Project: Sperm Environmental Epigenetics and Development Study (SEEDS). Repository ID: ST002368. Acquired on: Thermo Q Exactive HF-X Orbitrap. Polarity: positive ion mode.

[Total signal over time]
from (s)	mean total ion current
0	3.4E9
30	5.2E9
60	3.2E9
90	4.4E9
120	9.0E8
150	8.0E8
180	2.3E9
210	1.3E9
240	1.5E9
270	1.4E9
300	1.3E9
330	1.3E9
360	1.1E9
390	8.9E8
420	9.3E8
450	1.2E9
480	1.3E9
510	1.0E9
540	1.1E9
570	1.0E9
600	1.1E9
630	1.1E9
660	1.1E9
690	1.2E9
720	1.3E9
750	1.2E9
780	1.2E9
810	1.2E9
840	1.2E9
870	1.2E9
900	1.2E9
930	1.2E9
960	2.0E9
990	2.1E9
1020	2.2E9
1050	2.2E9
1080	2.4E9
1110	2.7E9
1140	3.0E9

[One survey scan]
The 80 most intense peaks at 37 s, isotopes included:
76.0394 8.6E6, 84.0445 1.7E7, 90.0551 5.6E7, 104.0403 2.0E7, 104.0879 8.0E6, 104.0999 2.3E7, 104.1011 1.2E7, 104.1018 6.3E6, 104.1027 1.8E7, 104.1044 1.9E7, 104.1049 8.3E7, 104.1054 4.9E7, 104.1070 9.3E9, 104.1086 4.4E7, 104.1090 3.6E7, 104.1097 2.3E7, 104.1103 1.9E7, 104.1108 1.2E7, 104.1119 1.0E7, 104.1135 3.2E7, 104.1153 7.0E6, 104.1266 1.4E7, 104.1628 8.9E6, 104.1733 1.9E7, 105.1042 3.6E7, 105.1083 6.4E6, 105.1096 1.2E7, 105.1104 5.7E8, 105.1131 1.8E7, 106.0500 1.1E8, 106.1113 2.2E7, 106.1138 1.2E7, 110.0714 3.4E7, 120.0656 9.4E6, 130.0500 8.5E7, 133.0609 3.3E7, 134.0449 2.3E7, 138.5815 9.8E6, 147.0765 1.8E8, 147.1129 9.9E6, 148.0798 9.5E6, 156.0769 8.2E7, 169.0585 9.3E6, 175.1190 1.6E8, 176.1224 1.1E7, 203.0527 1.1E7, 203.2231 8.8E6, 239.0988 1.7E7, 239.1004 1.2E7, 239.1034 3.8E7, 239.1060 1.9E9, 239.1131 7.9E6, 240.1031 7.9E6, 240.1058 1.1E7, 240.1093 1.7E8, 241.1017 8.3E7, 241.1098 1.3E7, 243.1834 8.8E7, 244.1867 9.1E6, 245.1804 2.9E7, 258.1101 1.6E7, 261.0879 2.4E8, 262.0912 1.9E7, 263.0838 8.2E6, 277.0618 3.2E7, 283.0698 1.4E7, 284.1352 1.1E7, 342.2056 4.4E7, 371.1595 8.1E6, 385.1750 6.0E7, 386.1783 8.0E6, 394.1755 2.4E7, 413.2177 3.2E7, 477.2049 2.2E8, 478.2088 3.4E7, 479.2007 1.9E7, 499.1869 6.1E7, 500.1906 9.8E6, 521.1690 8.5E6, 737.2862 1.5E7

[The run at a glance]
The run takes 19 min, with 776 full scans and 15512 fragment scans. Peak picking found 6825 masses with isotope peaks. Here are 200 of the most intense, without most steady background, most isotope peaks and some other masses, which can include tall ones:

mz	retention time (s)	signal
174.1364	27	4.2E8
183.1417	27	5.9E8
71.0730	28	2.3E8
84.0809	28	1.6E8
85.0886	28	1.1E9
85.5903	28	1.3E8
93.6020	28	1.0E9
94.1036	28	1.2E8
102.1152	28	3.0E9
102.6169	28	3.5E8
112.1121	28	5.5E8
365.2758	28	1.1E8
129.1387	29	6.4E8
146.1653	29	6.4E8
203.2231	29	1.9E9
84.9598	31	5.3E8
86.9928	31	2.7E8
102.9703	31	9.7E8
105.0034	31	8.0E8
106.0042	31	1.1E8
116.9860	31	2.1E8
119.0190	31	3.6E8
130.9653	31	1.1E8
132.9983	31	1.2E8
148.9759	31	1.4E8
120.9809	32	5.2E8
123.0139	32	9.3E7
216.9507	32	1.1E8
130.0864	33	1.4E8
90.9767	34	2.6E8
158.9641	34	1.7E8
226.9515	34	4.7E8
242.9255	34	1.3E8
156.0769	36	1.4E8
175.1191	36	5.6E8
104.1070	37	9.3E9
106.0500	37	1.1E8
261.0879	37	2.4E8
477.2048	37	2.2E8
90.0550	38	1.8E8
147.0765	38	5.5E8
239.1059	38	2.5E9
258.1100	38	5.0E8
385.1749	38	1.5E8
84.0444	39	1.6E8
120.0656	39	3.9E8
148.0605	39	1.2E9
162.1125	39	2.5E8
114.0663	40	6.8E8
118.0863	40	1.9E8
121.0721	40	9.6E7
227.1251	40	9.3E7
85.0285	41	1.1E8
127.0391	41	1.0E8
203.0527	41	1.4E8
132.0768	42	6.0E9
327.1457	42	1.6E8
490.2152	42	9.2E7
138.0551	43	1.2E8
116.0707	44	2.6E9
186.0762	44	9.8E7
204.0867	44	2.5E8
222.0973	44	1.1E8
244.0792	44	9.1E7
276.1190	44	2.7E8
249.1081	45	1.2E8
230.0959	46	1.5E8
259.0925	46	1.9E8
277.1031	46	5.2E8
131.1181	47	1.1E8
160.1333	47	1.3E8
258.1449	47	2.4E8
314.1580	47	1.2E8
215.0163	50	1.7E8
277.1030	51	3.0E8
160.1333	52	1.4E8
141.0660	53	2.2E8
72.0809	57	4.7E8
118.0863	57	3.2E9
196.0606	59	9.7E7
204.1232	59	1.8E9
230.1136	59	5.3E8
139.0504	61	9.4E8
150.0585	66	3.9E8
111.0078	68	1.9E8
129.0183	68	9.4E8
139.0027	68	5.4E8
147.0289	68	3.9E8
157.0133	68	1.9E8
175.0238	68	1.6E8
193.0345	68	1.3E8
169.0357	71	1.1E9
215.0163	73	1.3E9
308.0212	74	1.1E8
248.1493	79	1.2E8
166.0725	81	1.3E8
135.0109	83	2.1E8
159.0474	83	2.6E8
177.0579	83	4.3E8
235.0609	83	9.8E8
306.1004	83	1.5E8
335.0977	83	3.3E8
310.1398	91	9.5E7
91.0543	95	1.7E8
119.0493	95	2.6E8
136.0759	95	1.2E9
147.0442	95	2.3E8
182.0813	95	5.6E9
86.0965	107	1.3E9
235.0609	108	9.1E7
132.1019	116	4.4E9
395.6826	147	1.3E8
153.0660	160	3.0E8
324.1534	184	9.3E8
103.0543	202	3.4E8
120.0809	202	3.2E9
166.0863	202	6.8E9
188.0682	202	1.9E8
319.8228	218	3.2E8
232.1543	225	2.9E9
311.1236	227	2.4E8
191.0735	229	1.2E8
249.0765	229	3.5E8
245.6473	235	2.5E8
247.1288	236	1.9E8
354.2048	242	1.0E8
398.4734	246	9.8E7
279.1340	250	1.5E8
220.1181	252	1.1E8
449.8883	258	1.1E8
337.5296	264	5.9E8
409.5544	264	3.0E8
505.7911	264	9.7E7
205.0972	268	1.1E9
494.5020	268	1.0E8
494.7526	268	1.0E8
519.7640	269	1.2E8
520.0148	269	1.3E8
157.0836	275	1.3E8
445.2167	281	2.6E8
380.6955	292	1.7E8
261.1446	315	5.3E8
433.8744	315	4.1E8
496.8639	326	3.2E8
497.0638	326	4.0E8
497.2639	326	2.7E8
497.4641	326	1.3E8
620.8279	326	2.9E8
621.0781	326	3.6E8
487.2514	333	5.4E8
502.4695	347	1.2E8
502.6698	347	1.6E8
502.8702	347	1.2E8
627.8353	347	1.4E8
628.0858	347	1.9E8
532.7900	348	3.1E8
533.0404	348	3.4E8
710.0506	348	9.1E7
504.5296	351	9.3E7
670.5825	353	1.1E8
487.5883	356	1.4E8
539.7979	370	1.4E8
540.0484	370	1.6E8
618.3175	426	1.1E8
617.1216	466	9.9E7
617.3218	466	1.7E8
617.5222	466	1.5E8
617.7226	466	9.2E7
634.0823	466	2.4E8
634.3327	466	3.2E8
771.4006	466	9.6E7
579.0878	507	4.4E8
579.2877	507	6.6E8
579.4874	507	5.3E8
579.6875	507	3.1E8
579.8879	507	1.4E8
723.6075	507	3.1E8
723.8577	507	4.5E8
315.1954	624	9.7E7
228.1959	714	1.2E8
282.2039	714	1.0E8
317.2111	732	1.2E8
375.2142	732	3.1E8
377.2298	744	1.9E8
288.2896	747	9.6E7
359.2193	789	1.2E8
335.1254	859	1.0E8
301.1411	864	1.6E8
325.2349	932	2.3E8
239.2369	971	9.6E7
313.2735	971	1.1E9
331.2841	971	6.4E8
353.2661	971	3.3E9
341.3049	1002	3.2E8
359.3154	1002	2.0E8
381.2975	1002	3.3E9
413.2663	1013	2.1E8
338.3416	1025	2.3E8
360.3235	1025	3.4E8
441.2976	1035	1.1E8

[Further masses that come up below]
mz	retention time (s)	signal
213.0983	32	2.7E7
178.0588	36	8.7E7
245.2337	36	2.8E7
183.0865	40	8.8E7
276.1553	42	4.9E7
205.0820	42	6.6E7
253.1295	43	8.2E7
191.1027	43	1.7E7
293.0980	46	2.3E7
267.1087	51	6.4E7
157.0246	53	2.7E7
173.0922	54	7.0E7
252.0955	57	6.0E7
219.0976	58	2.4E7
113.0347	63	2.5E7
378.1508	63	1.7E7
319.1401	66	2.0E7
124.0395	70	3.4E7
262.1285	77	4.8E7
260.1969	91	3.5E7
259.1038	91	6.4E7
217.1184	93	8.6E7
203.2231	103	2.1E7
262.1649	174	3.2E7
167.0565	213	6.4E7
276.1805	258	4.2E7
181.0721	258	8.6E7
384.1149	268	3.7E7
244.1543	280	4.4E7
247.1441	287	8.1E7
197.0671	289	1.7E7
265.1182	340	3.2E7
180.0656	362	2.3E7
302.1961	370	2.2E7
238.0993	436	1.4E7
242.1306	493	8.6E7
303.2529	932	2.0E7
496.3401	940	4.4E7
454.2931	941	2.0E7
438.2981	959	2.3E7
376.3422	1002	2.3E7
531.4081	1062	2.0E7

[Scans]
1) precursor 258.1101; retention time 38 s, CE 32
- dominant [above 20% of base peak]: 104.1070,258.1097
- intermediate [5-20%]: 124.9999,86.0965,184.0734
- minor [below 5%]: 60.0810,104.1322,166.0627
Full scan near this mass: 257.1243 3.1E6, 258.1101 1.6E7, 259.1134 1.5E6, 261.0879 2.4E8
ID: [M+H]+, C8H20NO6P, C[N+](C)(C)CCOP(=O)([O-])OCC(O)CO, Glycero-3-phosphocholine [level 2]. (Glycerophospholipids).
Annotated peaks:
60.0810 = C3H10N+
86.0965 = C5H12N+
104.1070 = C5H14NO+
124.9999 = C2H6O4P+
184.0734 = C5H15NO4P+
258.1097 = precursor

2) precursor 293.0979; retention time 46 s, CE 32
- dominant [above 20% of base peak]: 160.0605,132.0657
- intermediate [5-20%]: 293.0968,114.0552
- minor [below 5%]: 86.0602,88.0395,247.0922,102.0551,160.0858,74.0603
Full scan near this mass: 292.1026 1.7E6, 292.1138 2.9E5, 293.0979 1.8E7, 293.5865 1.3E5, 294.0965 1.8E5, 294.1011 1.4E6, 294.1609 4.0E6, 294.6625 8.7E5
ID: Putatively EDTA (C10H16N2O8, [M+H]+): O=C(O)CN(CCN(CC(=O)O)CC(=O)O)CC(=O)O. Compound class: Organic acids and derivatives / Carboxylic acids and derivatives.
Annotated peaks:
74.0603 = C3H8NO+
86.0602 = C4H8NO+
88.0395 = C3H6NO2+
102.0551 = C4H8NO2+
114.0552 = C5H8NO2+
132.0657 = C5H10NO3+
160.0605 = C6H10NO4+ (*CCN(CC(=O)O)CC(=O)O)
247.0922 = C9H15N2O6+
293.0968 = precursor

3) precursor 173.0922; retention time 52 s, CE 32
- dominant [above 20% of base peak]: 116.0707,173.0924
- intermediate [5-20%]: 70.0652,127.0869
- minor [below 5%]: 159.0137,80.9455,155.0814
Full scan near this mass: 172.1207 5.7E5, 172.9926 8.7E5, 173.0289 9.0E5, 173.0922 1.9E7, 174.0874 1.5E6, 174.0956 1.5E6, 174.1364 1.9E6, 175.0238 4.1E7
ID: [M+H]+ of C7H12N2O3: Glycyl-L-proline, NCC(=O)N1CCCC1C(=O)O, or an isomer much like it. Estimated probability 0.90. Likely class: Carboxylic acids and derivatives.
Annotated peaks:
70.0652 = C4H8N+
116.0707 = C5H10NO2+
127.0869 = C6H11N2O+
173.0924 = precursor

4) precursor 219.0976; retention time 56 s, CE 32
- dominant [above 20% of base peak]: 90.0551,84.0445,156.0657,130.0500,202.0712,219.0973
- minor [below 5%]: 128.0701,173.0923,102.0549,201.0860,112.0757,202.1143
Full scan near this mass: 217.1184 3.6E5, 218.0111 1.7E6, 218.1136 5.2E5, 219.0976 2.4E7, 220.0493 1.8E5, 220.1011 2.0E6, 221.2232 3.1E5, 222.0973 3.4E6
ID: Likely gamma-glutamyl-beta-alanine, NC(CCC(=O)NCCC(=O)O)C(=O)O (C8H14N2O5, [M+H]+). Estimated probability 0.78. Likely class: Carboxylic acids and derivatives.
Chance of each structure for C8H14N2O5 [M+H]+:
gamma-glutamyl-beta-alanine, NC(CCC(=O)NCCC(=O)O)C(=O)O 0.78
CC(NC(=O)CCC(N)C(=O)O)C(=O)O 0.04
something else 0.18
Annotated peaks:
84.0445 = C4H6NO+
90.0551 = C3H8NO2+
130.0500 = C5H8NO3+
156.0657 = C7H10NO3+
202.0712 = C8H12NO5+
219.0973 = precursor

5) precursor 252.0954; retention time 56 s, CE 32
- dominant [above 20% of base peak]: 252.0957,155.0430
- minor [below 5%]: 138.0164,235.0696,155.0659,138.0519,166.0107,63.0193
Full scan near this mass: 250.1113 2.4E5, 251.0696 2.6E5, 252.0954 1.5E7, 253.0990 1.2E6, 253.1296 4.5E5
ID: Likely prolylasparagine, NC(=O)CC(NC(=O)C1CCCN1)C(=O)O or a close isomer (C9H15N3O4, [M+Na]+). Estimated probability 0.75.
Annotated peaks:
138.0164 = C4H5NNaO3+
155.0430 = C4H8N2NaO3+
252.0957 = precursor

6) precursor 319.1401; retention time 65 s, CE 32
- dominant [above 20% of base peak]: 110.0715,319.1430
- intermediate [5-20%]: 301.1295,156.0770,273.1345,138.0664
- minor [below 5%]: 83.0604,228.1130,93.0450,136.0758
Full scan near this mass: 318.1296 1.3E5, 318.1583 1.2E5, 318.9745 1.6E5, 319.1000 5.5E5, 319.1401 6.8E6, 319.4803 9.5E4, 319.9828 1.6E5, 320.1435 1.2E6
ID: Tentatively histidyltyrosine, NC(Cc1cnc[nH]1)C(=O)NC(Cc1ccc(O)cc1)C(=O)O or a related isomer (C15H18N4O4, [M+H]+). Estimated probability 0.52. Likely class: Carboxylic acids and derivatives.
Chance of each structure for C15H18N4O4 [M+H]+:
histidyltyrosine, NC(Cc1cnc[nH]1)C(=O)NC(Cc1ccc(O)cc1)C(=O)O 0.35
something else 0.65
Annotated peaks:
110.0715 = C5H8N3+
138.0664 = C6H8N3O+
156.0770 = C6H10N3O2+
273.1345 = C14H17N4O2+
301.1295 = C15H17N4O3+
319.1430 = precursor

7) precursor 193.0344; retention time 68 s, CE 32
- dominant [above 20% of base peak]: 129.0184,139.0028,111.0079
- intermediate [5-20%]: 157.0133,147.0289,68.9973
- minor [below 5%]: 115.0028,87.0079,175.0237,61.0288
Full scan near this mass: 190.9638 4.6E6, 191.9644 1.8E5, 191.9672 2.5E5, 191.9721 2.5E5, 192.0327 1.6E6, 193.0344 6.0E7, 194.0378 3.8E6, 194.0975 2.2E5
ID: Level 2: Citric acid | C6H8O7 | [M+H]+ | O=C(O)CC(O)(CC(=O)O)C(=O)O. Class: Organic acids and derivatives / Carboxylic acids and derivatives.
Annotated peaks:
68.9973 = C3HO2+
87.0079 = C3H3O3+
111.0079 = C5H3O3+
115.0028 = C4H3O4+
129.0184 = C5H5O4+
147.0289 = C5H7O5+
157.0133 = C6H5O5+

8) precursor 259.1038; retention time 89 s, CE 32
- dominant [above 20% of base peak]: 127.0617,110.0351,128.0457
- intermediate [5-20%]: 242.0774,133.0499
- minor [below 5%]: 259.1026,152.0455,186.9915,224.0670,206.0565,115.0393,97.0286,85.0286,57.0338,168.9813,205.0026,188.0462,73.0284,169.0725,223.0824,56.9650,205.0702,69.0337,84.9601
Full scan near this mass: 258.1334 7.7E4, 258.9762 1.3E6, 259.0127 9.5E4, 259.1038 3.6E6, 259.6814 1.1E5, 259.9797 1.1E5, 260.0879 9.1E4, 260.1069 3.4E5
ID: Neutral formula C9H14N4O5 ([M+H]+); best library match Acadesine, SMILES N=C(O)c1ncn(C2OC(CO)C(O)C2O)c1N. Compound class: Imidazole ribonucleosides and ribonucleotides.
Annotated peaks:
57.0338 = C3H5O+
69.0337 = C4H5O+
73.0284 = C3H5O2+
85.0286 = C4H5O2+
97.0286 = C5H5O2+
110.0351 = C4H4N3O+
115.0393 = C5H7O3+
127.0617 = C4H7N4O+ (*n1cnc(C(=N)O)c1N)
128.0457 = C4H6N3O2+
133.0499 = C5H9O4+ (*C1OC(CO)C(O)C1O)
152.0455 = C6H6N3O2+
169.0725 = C6H9N4O2+
188.0462 = C9H6N3O2+
206.0565 = C9H8N3O3+
223.0824 = C9H11N4O3+
224.0670 = C9H10N3O4+
242.0774 = C9H12N3O5+
259.1026 = precursor

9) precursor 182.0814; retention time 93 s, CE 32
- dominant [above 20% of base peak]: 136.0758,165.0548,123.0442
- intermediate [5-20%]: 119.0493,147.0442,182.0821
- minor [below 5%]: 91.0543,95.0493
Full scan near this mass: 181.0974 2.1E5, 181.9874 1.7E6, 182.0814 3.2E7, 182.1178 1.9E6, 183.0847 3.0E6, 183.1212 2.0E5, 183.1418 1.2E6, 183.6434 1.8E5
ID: Level 2: Tyrosine | C9H11NO3 | [M+H]+ | NC(Cc1ccc(O)cc1)C(=O)O. (Organic acids and derivatives > Carboxylic acids and derivatives).
Annotated peaks:
91.0543 = C7H7+
95.0493 = C6H7O+
119.0493 = C8H7O+
123.0442 = C7H7O2+
136.0758 = C8H10NO+
147.0442 = C9H7O2+
165.0548 = C9H9O3+
182.0821 = precursor

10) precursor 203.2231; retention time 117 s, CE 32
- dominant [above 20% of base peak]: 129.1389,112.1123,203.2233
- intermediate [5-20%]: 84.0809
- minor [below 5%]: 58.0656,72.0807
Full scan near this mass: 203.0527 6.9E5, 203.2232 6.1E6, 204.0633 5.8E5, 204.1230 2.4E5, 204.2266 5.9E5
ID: Putatively Spermine (C10H26N4, [M+H]+): NCCCNCCCCNCCCN. Compound class: Organonitrogen compounds.
Annotated peaks:
58.0656 = C3H8N+
72.0807 = C4H10N+
84.0809 = C5H10N+
129.1389 = C7H17N2+ (*CCCCNCCCN)
203.2233 = precursor

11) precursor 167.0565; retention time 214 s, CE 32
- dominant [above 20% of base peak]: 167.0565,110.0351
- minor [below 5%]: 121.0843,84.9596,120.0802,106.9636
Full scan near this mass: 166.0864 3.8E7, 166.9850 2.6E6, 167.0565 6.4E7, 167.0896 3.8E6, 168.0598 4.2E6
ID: Likely 1-Methylxanthine, Cn1c(=O)[nH]c2nc[nH]c2c1=O (C6H6N4O2, [M+H]+). Estimated probability 0.87. Likely class: Imidazopyrimidines.
Chance of each structure for C6H6N4O2 [M+H]+:
1-Methylxanthine, Cn1c(=O)[nH]c2nc[nH]c2c1=O 0.87
something else 0.13
Annotated peaks:
110.0351 = C4H4N3O+
167.0565 = precursor

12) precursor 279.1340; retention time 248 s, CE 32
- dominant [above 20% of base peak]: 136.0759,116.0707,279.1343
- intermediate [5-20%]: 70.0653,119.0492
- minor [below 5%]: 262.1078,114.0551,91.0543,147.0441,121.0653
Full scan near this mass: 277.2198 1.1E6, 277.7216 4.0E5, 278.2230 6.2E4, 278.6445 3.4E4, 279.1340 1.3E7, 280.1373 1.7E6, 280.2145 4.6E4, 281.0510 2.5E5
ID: Level 2: tyrosyl-proline | C14H18N2O4 | [M+H]+ | NC(Cc1ccc(O)cc1)C(=O)N1CCCC1C(=O)O. Class: Organic acids and derivatives / Carboxylic acids and derivatives.
Annotated peaks:
70.0653 = C4H8N+ pyrrolinium (proline/pyrrolidine immonium)
91.0543 = C7H7+ benzyl/tropylium
114.0551 = C5H8NO2+ (*N1CCCC1C(=O)O)
116.0707 = C5H10NO2+ (*N1CCCC1C(=O)O)
119.0492 = C8H7O+
121.0653 = C8H9O+
136.0759 = C8H10NO+ tyrosine immonium
147.0441 = C9H7O2+
262.1078 = C14H16NO4+
279.1343 = precursor

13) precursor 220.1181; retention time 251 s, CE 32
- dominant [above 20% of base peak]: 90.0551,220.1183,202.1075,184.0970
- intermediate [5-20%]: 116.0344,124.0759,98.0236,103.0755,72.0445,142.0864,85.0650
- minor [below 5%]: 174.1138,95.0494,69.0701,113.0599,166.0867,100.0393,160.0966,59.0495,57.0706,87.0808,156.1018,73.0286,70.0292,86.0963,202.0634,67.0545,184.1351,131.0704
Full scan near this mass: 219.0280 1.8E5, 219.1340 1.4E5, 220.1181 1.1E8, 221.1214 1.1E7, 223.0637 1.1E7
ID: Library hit: pantothenic acid; C9H17NO5; [M+H]+; CC(C)(CO)C(O)C(=O)NCCC(=O)O. Compound class: Organic oxygen compounds / Organooxygen compounds.
Annotated peaks:
57.0706 = C4H9+
59.0495 = C3H7O+
67.0545 = C5H7+
69.0701 = C5H9+
70.0292 = C3H4NO+
72.0445 = C3H6NO+
73.0286 = C3H5O2+
85.0650 = C5H9O+
86.0963 = C5H12N+
87.0808 = C5H11O+
90.0551 = C3H8NO2+
95.0494 = C6H7O+
98.0236 = C4H4NO2+
100.0393 = C4H6NO2+
103.0755 = C5H11O2+ (*C(O)C(C)(C)CO)
113.0599 = C6H9O2+
116.0344 = C4H6NO3+ (*C(=O)NCCC(=O)O)
124.0759 = C7H10NO+
131.0704 = C6H11O3+ (*C(=O)C(O)C(C)(C)CO)
142.0864 = C7H12NO2+
156.1018 = C8H14NO2+
160.0966 = C7H14NO3+ (*CNC(=O)C(O)C(C)(C)CO)
166.0867 = C9H12NO2+
184.0970 = C9H14NO3+
202.1075 = C9H16NO4+
220.1183 = precursor

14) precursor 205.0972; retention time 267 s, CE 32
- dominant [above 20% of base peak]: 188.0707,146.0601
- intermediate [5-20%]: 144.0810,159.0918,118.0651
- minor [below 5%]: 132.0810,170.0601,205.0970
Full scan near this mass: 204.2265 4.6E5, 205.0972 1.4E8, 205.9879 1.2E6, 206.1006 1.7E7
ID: C11H12N2O2, seen as [M+H]+. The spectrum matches Tryptophan, NC(Cc1c[nH]c2ccccc12)C(=O)O (MSI level 2). Could also be O=C(O)CNCc1c[nH]c2ccccc12. Belongs to Organoheterocyclic compounds > Indoles and derivatives.
Annotated peaks:
118.0651 = C8H8N+
132.0810 = C9H10N+
144.0810 = C10H10N+
146.0601 = C9H8NO+
159.0918 = C10H11N2+
170.0601 = C11H8NO+
188.0707 = C11H10NO2+
205.0970 = precursor

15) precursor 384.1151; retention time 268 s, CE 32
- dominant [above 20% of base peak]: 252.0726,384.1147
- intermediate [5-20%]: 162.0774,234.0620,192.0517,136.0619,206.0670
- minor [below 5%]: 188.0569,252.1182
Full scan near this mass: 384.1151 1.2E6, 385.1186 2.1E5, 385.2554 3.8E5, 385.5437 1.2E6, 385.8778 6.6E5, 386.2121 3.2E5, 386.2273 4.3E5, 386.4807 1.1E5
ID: C14H17N5O8, seen as [M+H]+. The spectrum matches S-N6-succinyladenosine, n1cn(C2OC(CO)C(O)C2O)c2ncnc(NC(CC(=O)O)C(=O)O)c12 (MSI level 2). Compound class: Nucleosides, nucleotides, and analogues > Purine nucleosides.
Annotated peaks:
136.0619 = C5H6N5+ protonated adenine
162.0774 = C7H8N5+
188.0569 = C8H6N5O+
192.0517 = C7H6N5O2+
252.0726 = C9H10N5O4+ (*n1cnc2c(NC(CC(=O)O)C(=O)O)ncnc21)
384.1147 = precursor

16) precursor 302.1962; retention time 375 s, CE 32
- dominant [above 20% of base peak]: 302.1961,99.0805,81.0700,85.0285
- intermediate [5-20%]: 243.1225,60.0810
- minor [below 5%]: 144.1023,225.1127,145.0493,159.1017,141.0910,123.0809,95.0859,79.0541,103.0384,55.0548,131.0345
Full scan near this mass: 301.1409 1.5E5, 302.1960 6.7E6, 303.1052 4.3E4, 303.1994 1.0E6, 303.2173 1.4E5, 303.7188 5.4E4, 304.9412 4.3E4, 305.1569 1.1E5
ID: CAR 8:1;O, C15H27NO5, [M+H]+; acylcarnitine by its class-specific fragments.
Annotated peaks:
60.0810 = C3H10N+
81.0700 = C6H9+
85.0285 = C4H5O2+
99.0805 = C6H11O+
123.0809 = C8H11O+
141.0910 = C8H13O2+
144.1023 = C7H14NO2+
145.0493 = C6H9O4+
159.1017 = C8H15O3+
225.1127 = C12H17O4+
243.1225 = C12H19O5+
302.1961 = precursor

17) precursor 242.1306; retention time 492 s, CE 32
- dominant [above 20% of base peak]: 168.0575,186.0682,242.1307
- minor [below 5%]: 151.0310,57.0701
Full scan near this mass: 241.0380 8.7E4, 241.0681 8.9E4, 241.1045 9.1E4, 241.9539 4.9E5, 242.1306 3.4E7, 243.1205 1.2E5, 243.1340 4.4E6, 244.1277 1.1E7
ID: C13H20ClNO, seen as [M+H]+; assigned to threo-Dihydrobupropion, CC(NC(C)(C)C)C(O)c1cccc(Cl)c1. Estimated probability 0.97. Likely class: Benzene and substituted derivatives.
Chance of each structure for C13H20ClNO [M+H]+:
threo-Dihydrobupropion, CC(NC(C)(C)C)C(O)c1cccc(Cl)c1 0.97
something else 0.03
Annotated peaks:
168.0575 = C9H11ClN+
186.0682 = C9H13ClNO+ (*NC(C)C(O)c1cccc(Cl)c1)
242.1307 = precursor

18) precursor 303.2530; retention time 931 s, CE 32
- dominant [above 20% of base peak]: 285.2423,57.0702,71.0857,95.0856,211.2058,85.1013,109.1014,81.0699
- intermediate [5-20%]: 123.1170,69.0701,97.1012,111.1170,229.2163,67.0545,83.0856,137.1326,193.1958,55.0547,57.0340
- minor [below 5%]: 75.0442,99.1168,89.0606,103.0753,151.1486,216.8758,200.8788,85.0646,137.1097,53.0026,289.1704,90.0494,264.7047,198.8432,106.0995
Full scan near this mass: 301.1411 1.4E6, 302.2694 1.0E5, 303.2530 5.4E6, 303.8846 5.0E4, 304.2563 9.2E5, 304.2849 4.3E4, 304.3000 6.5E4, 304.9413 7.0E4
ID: [M+H]+ of MG 14:0, C17H34O4; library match, given at the level the spectrum supports. Class: monoacylglycerol.
Annotated peaks:
55.0547 = C4H7+
57.0340 = C3H5O+
57.0702 = C4H9+
67.0545 = C5H7+
69.0701 = C5H9+
71.0857 = C5H11+
75.0442 = C3H7O2+
81.0699 = C6H9+
83.0856 = C6H11+
85.0646 = C5H9O+
85.1013 = C6H13+
95.0856 = C7H11+
97.1012 = C7H13+
99.1168 = C7H15+
103.0753 = C5H11O2+
109.1014 = C8H13+
111.1170 = C8H15+
123.1170 = C9H15+
137.1326 = C10H17+
151.1486 = C11H19+
193.1958 = C14H25+
211.2058 = C14H27O+
229.2163 = C14H29O2+
285.2423 = C17H33O3+

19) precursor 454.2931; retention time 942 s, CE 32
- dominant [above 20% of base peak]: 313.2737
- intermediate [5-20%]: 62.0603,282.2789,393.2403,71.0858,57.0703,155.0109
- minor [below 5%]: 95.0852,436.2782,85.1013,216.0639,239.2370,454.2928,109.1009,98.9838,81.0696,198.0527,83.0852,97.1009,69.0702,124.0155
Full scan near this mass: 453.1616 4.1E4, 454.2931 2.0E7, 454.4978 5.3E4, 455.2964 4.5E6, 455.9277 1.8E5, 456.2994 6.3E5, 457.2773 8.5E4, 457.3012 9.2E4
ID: Lipid: LPE 16:0 (C21H44NO7P, [M+H]+).
Annotated peaks:
57.0703 = C4H9+
62.0603 = C2H8NO+
71.0858 = C5H11+
155.0109 = C3H8O5P+
282.2789 = C18H36NO+
313.2737 = C19H37O3+
393.2403 = C19H38O6P+
454.2928 = precursor

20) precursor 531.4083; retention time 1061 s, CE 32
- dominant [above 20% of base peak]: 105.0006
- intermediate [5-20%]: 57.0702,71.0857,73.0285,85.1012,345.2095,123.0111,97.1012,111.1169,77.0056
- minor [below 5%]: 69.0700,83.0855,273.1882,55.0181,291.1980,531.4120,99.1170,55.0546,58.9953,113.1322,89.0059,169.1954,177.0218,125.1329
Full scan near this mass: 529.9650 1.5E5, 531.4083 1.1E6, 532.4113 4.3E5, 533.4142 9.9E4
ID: Level 3: C30H58O5S | [M+H]+ | CCCCCCCCCCCCOC(=O)CCSCCC(=O)OCCCCCCC(O)CCCCC or isomer Chain, branch and double-bond positions are not determined. Class: Organic acids and derivatives / Carboxylic acids and derivatives.
Annotated peaks:
71.0857 = C5H11+
73.0285 = C3H5O2+
77.0056 = C2H5OS+
83.0855 = C6H11+
85.1012 = C6H13+
89.0059 = C3H5OS+
97.1012 = C7H13+
99.1170 = C7H15+
105.0006 = C3H5O2S+
111.1169 = C8H15+
113.1322 = C8H17+
123.0111 = C3H7O3S+
125.1329 = C9H17+
169.1954 = C12H25+
177.0218 = C6H9O4S+
273.1882 = C15H29O2S+
345.2095 = C18H33O4S+
531.4120 = precursor

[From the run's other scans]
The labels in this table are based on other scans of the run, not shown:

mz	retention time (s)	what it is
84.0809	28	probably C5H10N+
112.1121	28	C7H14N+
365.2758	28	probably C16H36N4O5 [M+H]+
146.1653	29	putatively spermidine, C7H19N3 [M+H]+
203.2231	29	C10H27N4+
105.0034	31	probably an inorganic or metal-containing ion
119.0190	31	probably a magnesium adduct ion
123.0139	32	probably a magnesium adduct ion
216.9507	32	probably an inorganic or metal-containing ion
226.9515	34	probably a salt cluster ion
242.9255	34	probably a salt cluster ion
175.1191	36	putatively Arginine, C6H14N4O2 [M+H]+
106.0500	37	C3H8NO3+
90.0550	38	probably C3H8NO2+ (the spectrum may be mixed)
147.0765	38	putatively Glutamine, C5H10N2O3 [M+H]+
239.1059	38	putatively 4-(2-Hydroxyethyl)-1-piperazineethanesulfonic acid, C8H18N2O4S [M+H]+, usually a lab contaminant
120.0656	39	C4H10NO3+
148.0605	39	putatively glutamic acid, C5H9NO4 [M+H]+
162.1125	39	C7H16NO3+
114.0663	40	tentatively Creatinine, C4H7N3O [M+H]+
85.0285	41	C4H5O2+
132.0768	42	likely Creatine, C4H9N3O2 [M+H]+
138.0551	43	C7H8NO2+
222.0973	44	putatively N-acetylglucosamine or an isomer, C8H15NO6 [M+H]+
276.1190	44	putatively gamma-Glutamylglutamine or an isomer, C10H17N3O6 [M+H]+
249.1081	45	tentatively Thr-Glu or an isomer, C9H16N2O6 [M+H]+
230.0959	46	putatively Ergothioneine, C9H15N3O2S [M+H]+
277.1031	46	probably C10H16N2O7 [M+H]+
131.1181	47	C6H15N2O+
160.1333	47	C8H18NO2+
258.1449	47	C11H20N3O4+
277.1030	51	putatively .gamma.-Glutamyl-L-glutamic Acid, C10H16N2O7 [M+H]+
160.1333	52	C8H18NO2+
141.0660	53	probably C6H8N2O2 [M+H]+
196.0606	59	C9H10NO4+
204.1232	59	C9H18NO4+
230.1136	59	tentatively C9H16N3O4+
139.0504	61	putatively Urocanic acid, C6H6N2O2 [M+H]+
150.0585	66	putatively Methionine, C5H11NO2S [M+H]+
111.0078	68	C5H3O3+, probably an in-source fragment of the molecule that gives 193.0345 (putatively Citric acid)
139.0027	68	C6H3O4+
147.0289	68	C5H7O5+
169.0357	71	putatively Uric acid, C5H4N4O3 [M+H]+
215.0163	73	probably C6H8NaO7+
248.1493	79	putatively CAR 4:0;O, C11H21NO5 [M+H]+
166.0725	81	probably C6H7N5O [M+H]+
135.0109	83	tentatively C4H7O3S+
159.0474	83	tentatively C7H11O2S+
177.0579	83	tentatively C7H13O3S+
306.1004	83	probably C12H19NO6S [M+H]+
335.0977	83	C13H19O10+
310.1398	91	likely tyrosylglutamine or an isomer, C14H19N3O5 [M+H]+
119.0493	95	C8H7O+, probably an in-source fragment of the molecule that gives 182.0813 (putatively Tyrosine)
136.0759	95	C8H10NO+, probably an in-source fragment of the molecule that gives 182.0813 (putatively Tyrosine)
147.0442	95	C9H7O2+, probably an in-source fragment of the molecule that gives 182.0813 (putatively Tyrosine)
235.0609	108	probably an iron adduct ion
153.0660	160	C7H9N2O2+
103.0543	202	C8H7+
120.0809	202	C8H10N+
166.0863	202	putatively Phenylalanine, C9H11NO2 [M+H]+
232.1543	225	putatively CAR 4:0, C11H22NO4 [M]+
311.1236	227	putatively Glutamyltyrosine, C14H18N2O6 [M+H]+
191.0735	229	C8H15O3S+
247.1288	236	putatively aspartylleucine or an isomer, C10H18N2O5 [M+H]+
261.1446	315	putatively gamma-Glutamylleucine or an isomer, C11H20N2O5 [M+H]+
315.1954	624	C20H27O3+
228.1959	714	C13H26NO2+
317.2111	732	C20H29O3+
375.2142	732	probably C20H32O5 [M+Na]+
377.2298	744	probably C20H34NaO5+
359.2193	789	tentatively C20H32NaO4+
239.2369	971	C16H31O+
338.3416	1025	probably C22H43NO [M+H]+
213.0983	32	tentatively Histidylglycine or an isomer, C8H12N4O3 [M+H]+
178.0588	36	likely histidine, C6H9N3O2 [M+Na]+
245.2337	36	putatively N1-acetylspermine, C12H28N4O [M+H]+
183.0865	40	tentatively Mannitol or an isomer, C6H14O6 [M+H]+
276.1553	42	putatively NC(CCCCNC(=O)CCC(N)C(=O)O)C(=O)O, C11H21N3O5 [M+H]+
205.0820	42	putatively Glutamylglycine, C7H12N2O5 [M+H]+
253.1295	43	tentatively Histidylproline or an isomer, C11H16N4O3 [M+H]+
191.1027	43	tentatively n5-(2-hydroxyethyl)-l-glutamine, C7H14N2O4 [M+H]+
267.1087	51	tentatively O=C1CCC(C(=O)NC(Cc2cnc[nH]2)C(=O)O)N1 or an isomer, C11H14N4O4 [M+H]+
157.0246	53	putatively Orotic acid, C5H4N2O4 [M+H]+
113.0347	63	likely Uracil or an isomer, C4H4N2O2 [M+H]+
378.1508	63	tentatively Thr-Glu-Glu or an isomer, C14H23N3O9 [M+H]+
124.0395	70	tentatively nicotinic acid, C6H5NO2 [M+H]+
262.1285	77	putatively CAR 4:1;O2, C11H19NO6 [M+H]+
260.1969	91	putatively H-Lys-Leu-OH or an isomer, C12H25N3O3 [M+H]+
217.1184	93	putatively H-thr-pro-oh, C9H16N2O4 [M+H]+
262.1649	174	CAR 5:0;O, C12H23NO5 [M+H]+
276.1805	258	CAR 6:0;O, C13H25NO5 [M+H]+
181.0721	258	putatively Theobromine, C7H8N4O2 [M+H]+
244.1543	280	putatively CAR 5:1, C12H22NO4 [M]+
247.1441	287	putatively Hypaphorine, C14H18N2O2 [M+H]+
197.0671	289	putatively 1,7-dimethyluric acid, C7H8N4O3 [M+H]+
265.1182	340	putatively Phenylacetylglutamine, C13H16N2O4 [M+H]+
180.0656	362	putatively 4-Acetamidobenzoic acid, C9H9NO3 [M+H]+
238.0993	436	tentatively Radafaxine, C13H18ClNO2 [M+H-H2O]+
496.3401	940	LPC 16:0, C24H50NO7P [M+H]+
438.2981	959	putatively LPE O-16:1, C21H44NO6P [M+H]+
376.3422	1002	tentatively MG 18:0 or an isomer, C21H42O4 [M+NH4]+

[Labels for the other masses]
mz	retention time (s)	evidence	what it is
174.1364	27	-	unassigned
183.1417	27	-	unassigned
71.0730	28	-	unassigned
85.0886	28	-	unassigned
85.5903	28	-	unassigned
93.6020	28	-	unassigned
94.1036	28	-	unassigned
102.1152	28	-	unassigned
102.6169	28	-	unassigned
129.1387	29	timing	probably [M+H-NH3]+ of the molecule that gives 146.1653 (putatively spermidine)
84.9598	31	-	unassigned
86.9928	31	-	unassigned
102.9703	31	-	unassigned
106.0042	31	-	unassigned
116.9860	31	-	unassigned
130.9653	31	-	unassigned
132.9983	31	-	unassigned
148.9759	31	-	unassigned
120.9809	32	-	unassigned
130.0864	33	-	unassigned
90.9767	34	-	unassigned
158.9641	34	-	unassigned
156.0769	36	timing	probably [M+H]+ of the molecule that gives 178.0588 (likely histidine)
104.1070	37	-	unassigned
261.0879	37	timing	probably [M+Na]+ of the molecule that gives 239.1059 (C8H18N2O4S), usually a lab contaminant
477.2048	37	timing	probably [2M+H]+ of the molecule that gives 239.1059 (C8H18N2O4S), usually a lab contaminant
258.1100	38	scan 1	putatively Glycero-3-phosphocholine, C8H20NO6P [M+H]+
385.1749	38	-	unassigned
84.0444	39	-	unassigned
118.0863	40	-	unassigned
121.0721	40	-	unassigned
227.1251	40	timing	probably [2M+H]+ of the molecule that gives 114.0663 (tentatively Creatinine)
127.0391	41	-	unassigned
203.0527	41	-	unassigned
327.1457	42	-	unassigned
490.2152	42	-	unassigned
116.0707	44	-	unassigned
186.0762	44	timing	probably [M+H-2H2O]+ of the molecule that gives 222.0973 (putatively N-acetylglucosamine or an isomer)
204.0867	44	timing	probably [M+H-H2O]+ of the molecule that gives 222.0973 (putatively N-acetylglucosamine or an isomer)
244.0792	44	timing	probably [M+Na]+ of the molecule that gives 222.0973 (putatively N-acetylglucosamine or an isomer)
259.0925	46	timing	probably [M+H-H2O]+ of the molecule that gives 277.1031 (C10H16N2O7)
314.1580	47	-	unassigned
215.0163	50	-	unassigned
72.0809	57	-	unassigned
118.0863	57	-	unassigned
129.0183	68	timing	probably [M+H-H2O]+ of the molecule that gives 147.0289 (C5H6O5)
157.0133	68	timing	probably [M+H-2H2O]+ of the molecule that gives 193.0345 (putatively Citric acid)
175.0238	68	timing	probably [M+H-H2O]+ of the molecule that gives 193.0345 (putatively Citric acid)
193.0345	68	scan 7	putatively Citric acid, C6H8O7 [M+H]+
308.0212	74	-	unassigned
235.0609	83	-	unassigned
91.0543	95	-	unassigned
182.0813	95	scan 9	putatively Tyrosine, C9H11NO3 [M+H]+
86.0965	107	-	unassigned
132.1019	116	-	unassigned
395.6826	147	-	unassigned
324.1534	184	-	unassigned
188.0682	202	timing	probably [M+Na]+ of the molecule that gives 166.0863 (putatively Phenylalanine)
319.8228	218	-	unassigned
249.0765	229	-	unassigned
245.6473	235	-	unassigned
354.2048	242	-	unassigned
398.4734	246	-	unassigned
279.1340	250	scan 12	putatively tyrosyl-proline, C14H18N2O4 [M+H]+
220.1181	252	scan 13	putatively pantothenic acid, C9H17NO5 [M+H]+
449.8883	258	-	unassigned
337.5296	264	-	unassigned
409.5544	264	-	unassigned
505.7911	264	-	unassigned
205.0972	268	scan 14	putatively Tryptophan or an isomer, C11H12N2O2 [M+H]+
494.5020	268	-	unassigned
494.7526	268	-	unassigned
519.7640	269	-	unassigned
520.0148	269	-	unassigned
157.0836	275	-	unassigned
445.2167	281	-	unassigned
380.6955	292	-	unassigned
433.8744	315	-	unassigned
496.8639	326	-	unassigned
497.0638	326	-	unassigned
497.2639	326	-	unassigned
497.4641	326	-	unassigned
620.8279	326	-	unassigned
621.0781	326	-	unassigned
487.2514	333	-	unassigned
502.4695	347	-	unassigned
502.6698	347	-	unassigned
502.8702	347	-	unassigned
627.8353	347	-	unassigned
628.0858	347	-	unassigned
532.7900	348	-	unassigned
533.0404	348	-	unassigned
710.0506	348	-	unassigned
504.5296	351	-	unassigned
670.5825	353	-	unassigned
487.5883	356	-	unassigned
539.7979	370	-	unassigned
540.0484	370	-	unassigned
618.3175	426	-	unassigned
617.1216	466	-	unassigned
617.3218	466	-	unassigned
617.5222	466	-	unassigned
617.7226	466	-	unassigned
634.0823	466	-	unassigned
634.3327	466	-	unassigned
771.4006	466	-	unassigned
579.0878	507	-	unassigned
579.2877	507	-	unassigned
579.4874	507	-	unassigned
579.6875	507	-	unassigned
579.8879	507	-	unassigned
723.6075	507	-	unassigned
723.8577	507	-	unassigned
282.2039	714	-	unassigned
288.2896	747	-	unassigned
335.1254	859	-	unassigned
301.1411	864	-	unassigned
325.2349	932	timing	probably [M+Na]+ of the molecule that gives 303.2529 (putatively MG 14:0)
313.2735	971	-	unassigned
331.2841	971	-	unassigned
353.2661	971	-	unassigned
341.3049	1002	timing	probably [M+H-H2O]+ of the molecule that gives 376.3422 (tentatively MG 18:0 or an isomer)
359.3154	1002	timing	probably [M+H]+ of the molecule that gives 376.3422 (tentatively MG 18:0 or an isomer)
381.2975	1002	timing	probably [M+Na]+ of the molecule that gives 376.3422 (tentatively MG 18:0 or an isomer)
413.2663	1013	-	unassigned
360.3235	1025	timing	probably [M+Na]+ of the molecule that gives 338.3416 (C22H43NO)
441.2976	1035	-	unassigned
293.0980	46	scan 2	putatively EDTA, C10H16N2O8 [M+H]+, usually a lab contaminant
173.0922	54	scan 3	Glycyl-L-proline or an isomer, C7H12N2O3 [M+H]+
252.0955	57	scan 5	likely prolylasparagine or an isomer, C9H15N3O4 [M+Na]+
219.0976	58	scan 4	likely gamma-glutamyl-beta-alanine, C8H14N2O5 [M+H]+
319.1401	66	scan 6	tentatively histidyltyrosine or an isomer, C15H18N4O4 [M+H]+
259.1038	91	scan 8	putatively Acadesine, C9H14N4O5 [M+H]+
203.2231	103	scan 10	putatively Spermine, C10H26N4 [M+H]+
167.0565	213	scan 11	likely 1-Methylxanthine, C6H6N4O2 [M+H]+
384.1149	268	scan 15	putatively S-N6-succinyladenosine, C14H17N5O8 [M+H]+
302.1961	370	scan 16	CAR 8:1;O, C15H27NO5 [M+H]+
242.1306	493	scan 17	threo-Dihydrobupropion, C13H20ClNO [M+H]+
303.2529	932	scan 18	putatively MG 14:0, C17H34O4 [M+H]+
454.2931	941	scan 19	LPE 16:0, C21H44NO7P [M+H]+
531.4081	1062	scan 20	tentatively CCCCCCCCCCCCOC(=O)CCSCCC(=O)OCCCCCCC(O)CCCCC or an isomer, C30H58O5S [M+H]+, usually a lab contaminant

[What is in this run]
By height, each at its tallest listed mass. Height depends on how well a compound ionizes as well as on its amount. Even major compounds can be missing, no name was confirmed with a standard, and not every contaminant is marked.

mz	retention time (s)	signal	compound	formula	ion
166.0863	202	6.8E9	putatively Phenylalanine	C9H11NO2	[M+H]+
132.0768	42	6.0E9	likely Creatine	C4H9N3O2	[M+H]+
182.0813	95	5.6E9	putatively Tyrosine	C9H11NO3	[M+H]+
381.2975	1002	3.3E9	tentatively MG 18:0 or an isomer	C21H42O4	probably [M+Na]+
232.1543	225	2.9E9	putatively CAR 4:0	C11H22NO4	[M]+
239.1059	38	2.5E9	putatively 4-(2-Hydroxyethyl)-1-piperazineethanesulfonic acid, usually a lab contaminant	C8H18N2O4S	[M+H]+
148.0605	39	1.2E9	putatively glutamic acid	C5H9NO4	[M+H]+
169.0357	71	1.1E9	putatively Uric acid	C5H4N4O3	[M+H]+
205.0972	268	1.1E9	putatively Tryptophan or an isomer	C11H12N2O2	[M+H]+
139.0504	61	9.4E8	putatively Urocanic acid	C6H6N2O2	[M+H]+
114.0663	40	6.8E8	tentatively Creatinine	C4H7N3O	[M+H]+
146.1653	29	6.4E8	putatively spermidine	C7H19N3	[M+H]+
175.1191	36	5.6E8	putatively Arginine	C6H14N4O2	[M+H]+
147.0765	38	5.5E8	putatively Glutamine	C5H10N2O3	[M+H]+
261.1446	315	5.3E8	putatively gamma-Glutamylleucine or an isomer	C11H20N2O5	[M+H]+
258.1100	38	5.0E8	putatively Glycero-3-phosphocholine	C8H20NO6P	[M+H]+
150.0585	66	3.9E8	putatively Methionine	C5H11NO2S	[M+H]+
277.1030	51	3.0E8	putatively .gamma.-Glutamyl-L-glutamic Acid	C10H16N2O7	[M+H]+
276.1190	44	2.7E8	putatively gamma-Glutamylglutamine or an isomer	C10H17N3O6	[M+H]+
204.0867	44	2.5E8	putatively N-acetylglucosamine or an isomer	C8H15NO6	probably [M+H-H2O]+
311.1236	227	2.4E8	putatively Glutamyltyrosine	C14H18N2O6	[M+H]+
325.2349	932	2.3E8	putatively MG 14:0	C17H34O4	probably [M+Na]+
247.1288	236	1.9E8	putatively aspartylleucine or an isomer	C10H18N2O5	[M+H]+
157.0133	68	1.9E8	putatively Citric acid	C6H8O7	probably [M+H-2H2O]+
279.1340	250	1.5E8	putatively tyrosyl-proline	C14H18N2O4	[M+H]+
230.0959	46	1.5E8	putatively Ergothioneine	C9H15N3O2S	[M+H]+
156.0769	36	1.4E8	likely histidine	C6H9N3O2	probably [M+H]+
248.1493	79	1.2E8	putatively CAR 4:0;O	C11H21NO5	[M+H]+
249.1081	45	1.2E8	tentatively Thr-Glu or an isomer	C9H16N2O6	[M+H]+
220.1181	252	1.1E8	putatively pantothenic acid	C9H17NO5	[M+H]+
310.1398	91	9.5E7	likely tyrosylglutamine or an isomer	C14H19N3O5	[M+H]+
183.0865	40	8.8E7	tentatively Mannitol or an isomer	C6H14O6	[M+H]+
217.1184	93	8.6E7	putatively H-thr-pro-oh	C9H16N2O4	[M+H]+
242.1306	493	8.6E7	threo-Dihydrobupropion	C13H20ClNO	[M+H]+
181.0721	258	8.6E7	putatively Theobromine	C7H8N4O2	[M+H]+
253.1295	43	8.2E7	tentatively Histidylproline or an isomer	C11H16N4O3	[M+H]+
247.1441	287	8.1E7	putatively Hypaphorine	C14H18N2O2	[M+H]+
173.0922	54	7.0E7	Glycyl-L-proline or an isomer	C7H12N2O3	[M+H]+
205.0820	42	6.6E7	putatively Glutamylglycine	C7H12N2O5	[M+H]+
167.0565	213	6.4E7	likely 1-Methylxanthine	C6H6N4O2	[M+H]+
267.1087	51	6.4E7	tentatively O=C1CCC(C(=O)NC(Cc2cnc[nH]2)C(=O)O)N1 or an isomer	C11H14N4O4	[M+H]+
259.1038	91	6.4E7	putatively Acadesine	C9H14N4O5	[M+H]+
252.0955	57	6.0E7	likely prolylasparagine or an isomer	C9H15N3O4	[M+Na]+
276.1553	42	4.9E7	putatively NC(CCCCNC(=O)CCC(N)C(=O)O)C(=O)O	C11H21N3O5	[M+H]+
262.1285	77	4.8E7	putatively CAR 4:1;O2	C11H19NO6	[M+H]+
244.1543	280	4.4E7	putatively CAR 5:1	C12H22NO4	[M]+
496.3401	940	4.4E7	LPC 16:0	C24H50NO7P	[M+H]+
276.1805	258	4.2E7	CAR 6:0;O	C13H25NO5	[M+H]+
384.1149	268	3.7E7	putatively S-N6-succinyladenosine	C14H17N5O8	[M+H]+
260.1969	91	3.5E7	putatively H-Lys-Leu-OH or an isomer	C12H25N3O3	[M+H]+
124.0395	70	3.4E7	tentatively nicotinic acid	C6H5NO2	[M+H]+
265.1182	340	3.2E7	putatively Phenylacetylglutamine	C13H16N2O4	[M+H]+
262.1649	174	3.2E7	CAR 5:0;O	C12H23NO5	[M+H]+
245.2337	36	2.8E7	putatively N1-acetylspermine	C12H28N4O	[M+H]+
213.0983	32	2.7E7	tentatively Histidylglycine or an isomer	C8H12N4O3	[M+H]+
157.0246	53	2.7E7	putatively Orotic acid	C5H4N2O4	[M+H]+
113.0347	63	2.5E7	likely Uracil or an isomer	C4H4N2O2	[M+H]+
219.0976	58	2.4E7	likely gamma-glutamyl-beta-alanine	C8H14N2O5	[M+H]+
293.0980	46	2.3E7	putatively EDTA, usually a lab contaminant	C10H16N2O8	[M+H]+
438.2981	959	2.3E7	putatively LPE O-16:1	C21H44NO6P	[M+H]+
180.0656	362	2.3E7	putatively 4-Acetamidobenzoic acid	C9H9NO3	[M+H]+
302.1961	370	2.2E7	CAR 8:1;O	C15H27NO5	[M+H]+
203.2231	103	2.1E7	putatively Spermine	C10H26N4	[M+H]+
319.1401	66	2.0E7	tentatively histidyltyrosine or an isomer	C15H18N4O4	[M+H]+
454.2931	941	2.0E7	LPE 16:0	C21H44NO7P	[M+H]+
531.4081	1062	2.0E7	tentatively CCCCCCCCCCCCOC(=O)CCSCCC(=O)OCCCCCCC(O)CCCCC or an isomer, usually a lab contaminant	C30H58O5S	[M+H]+
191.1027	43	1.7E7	tentatively n5-(2-hydroxyethyl)-l-glutamine	C7H14N2O4	[M+H]+
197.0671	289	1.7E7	putatively 1,7-dimethyluric acid	C7H8N4O3	[M+H]+
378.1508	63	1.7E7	tentatively Thr-Glu-Glu or an isomer	C14H23N3O9	[M+H]+
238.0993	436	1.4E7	tentatively Radafaxine	C13H18ClNO2	[M+H-H2O]+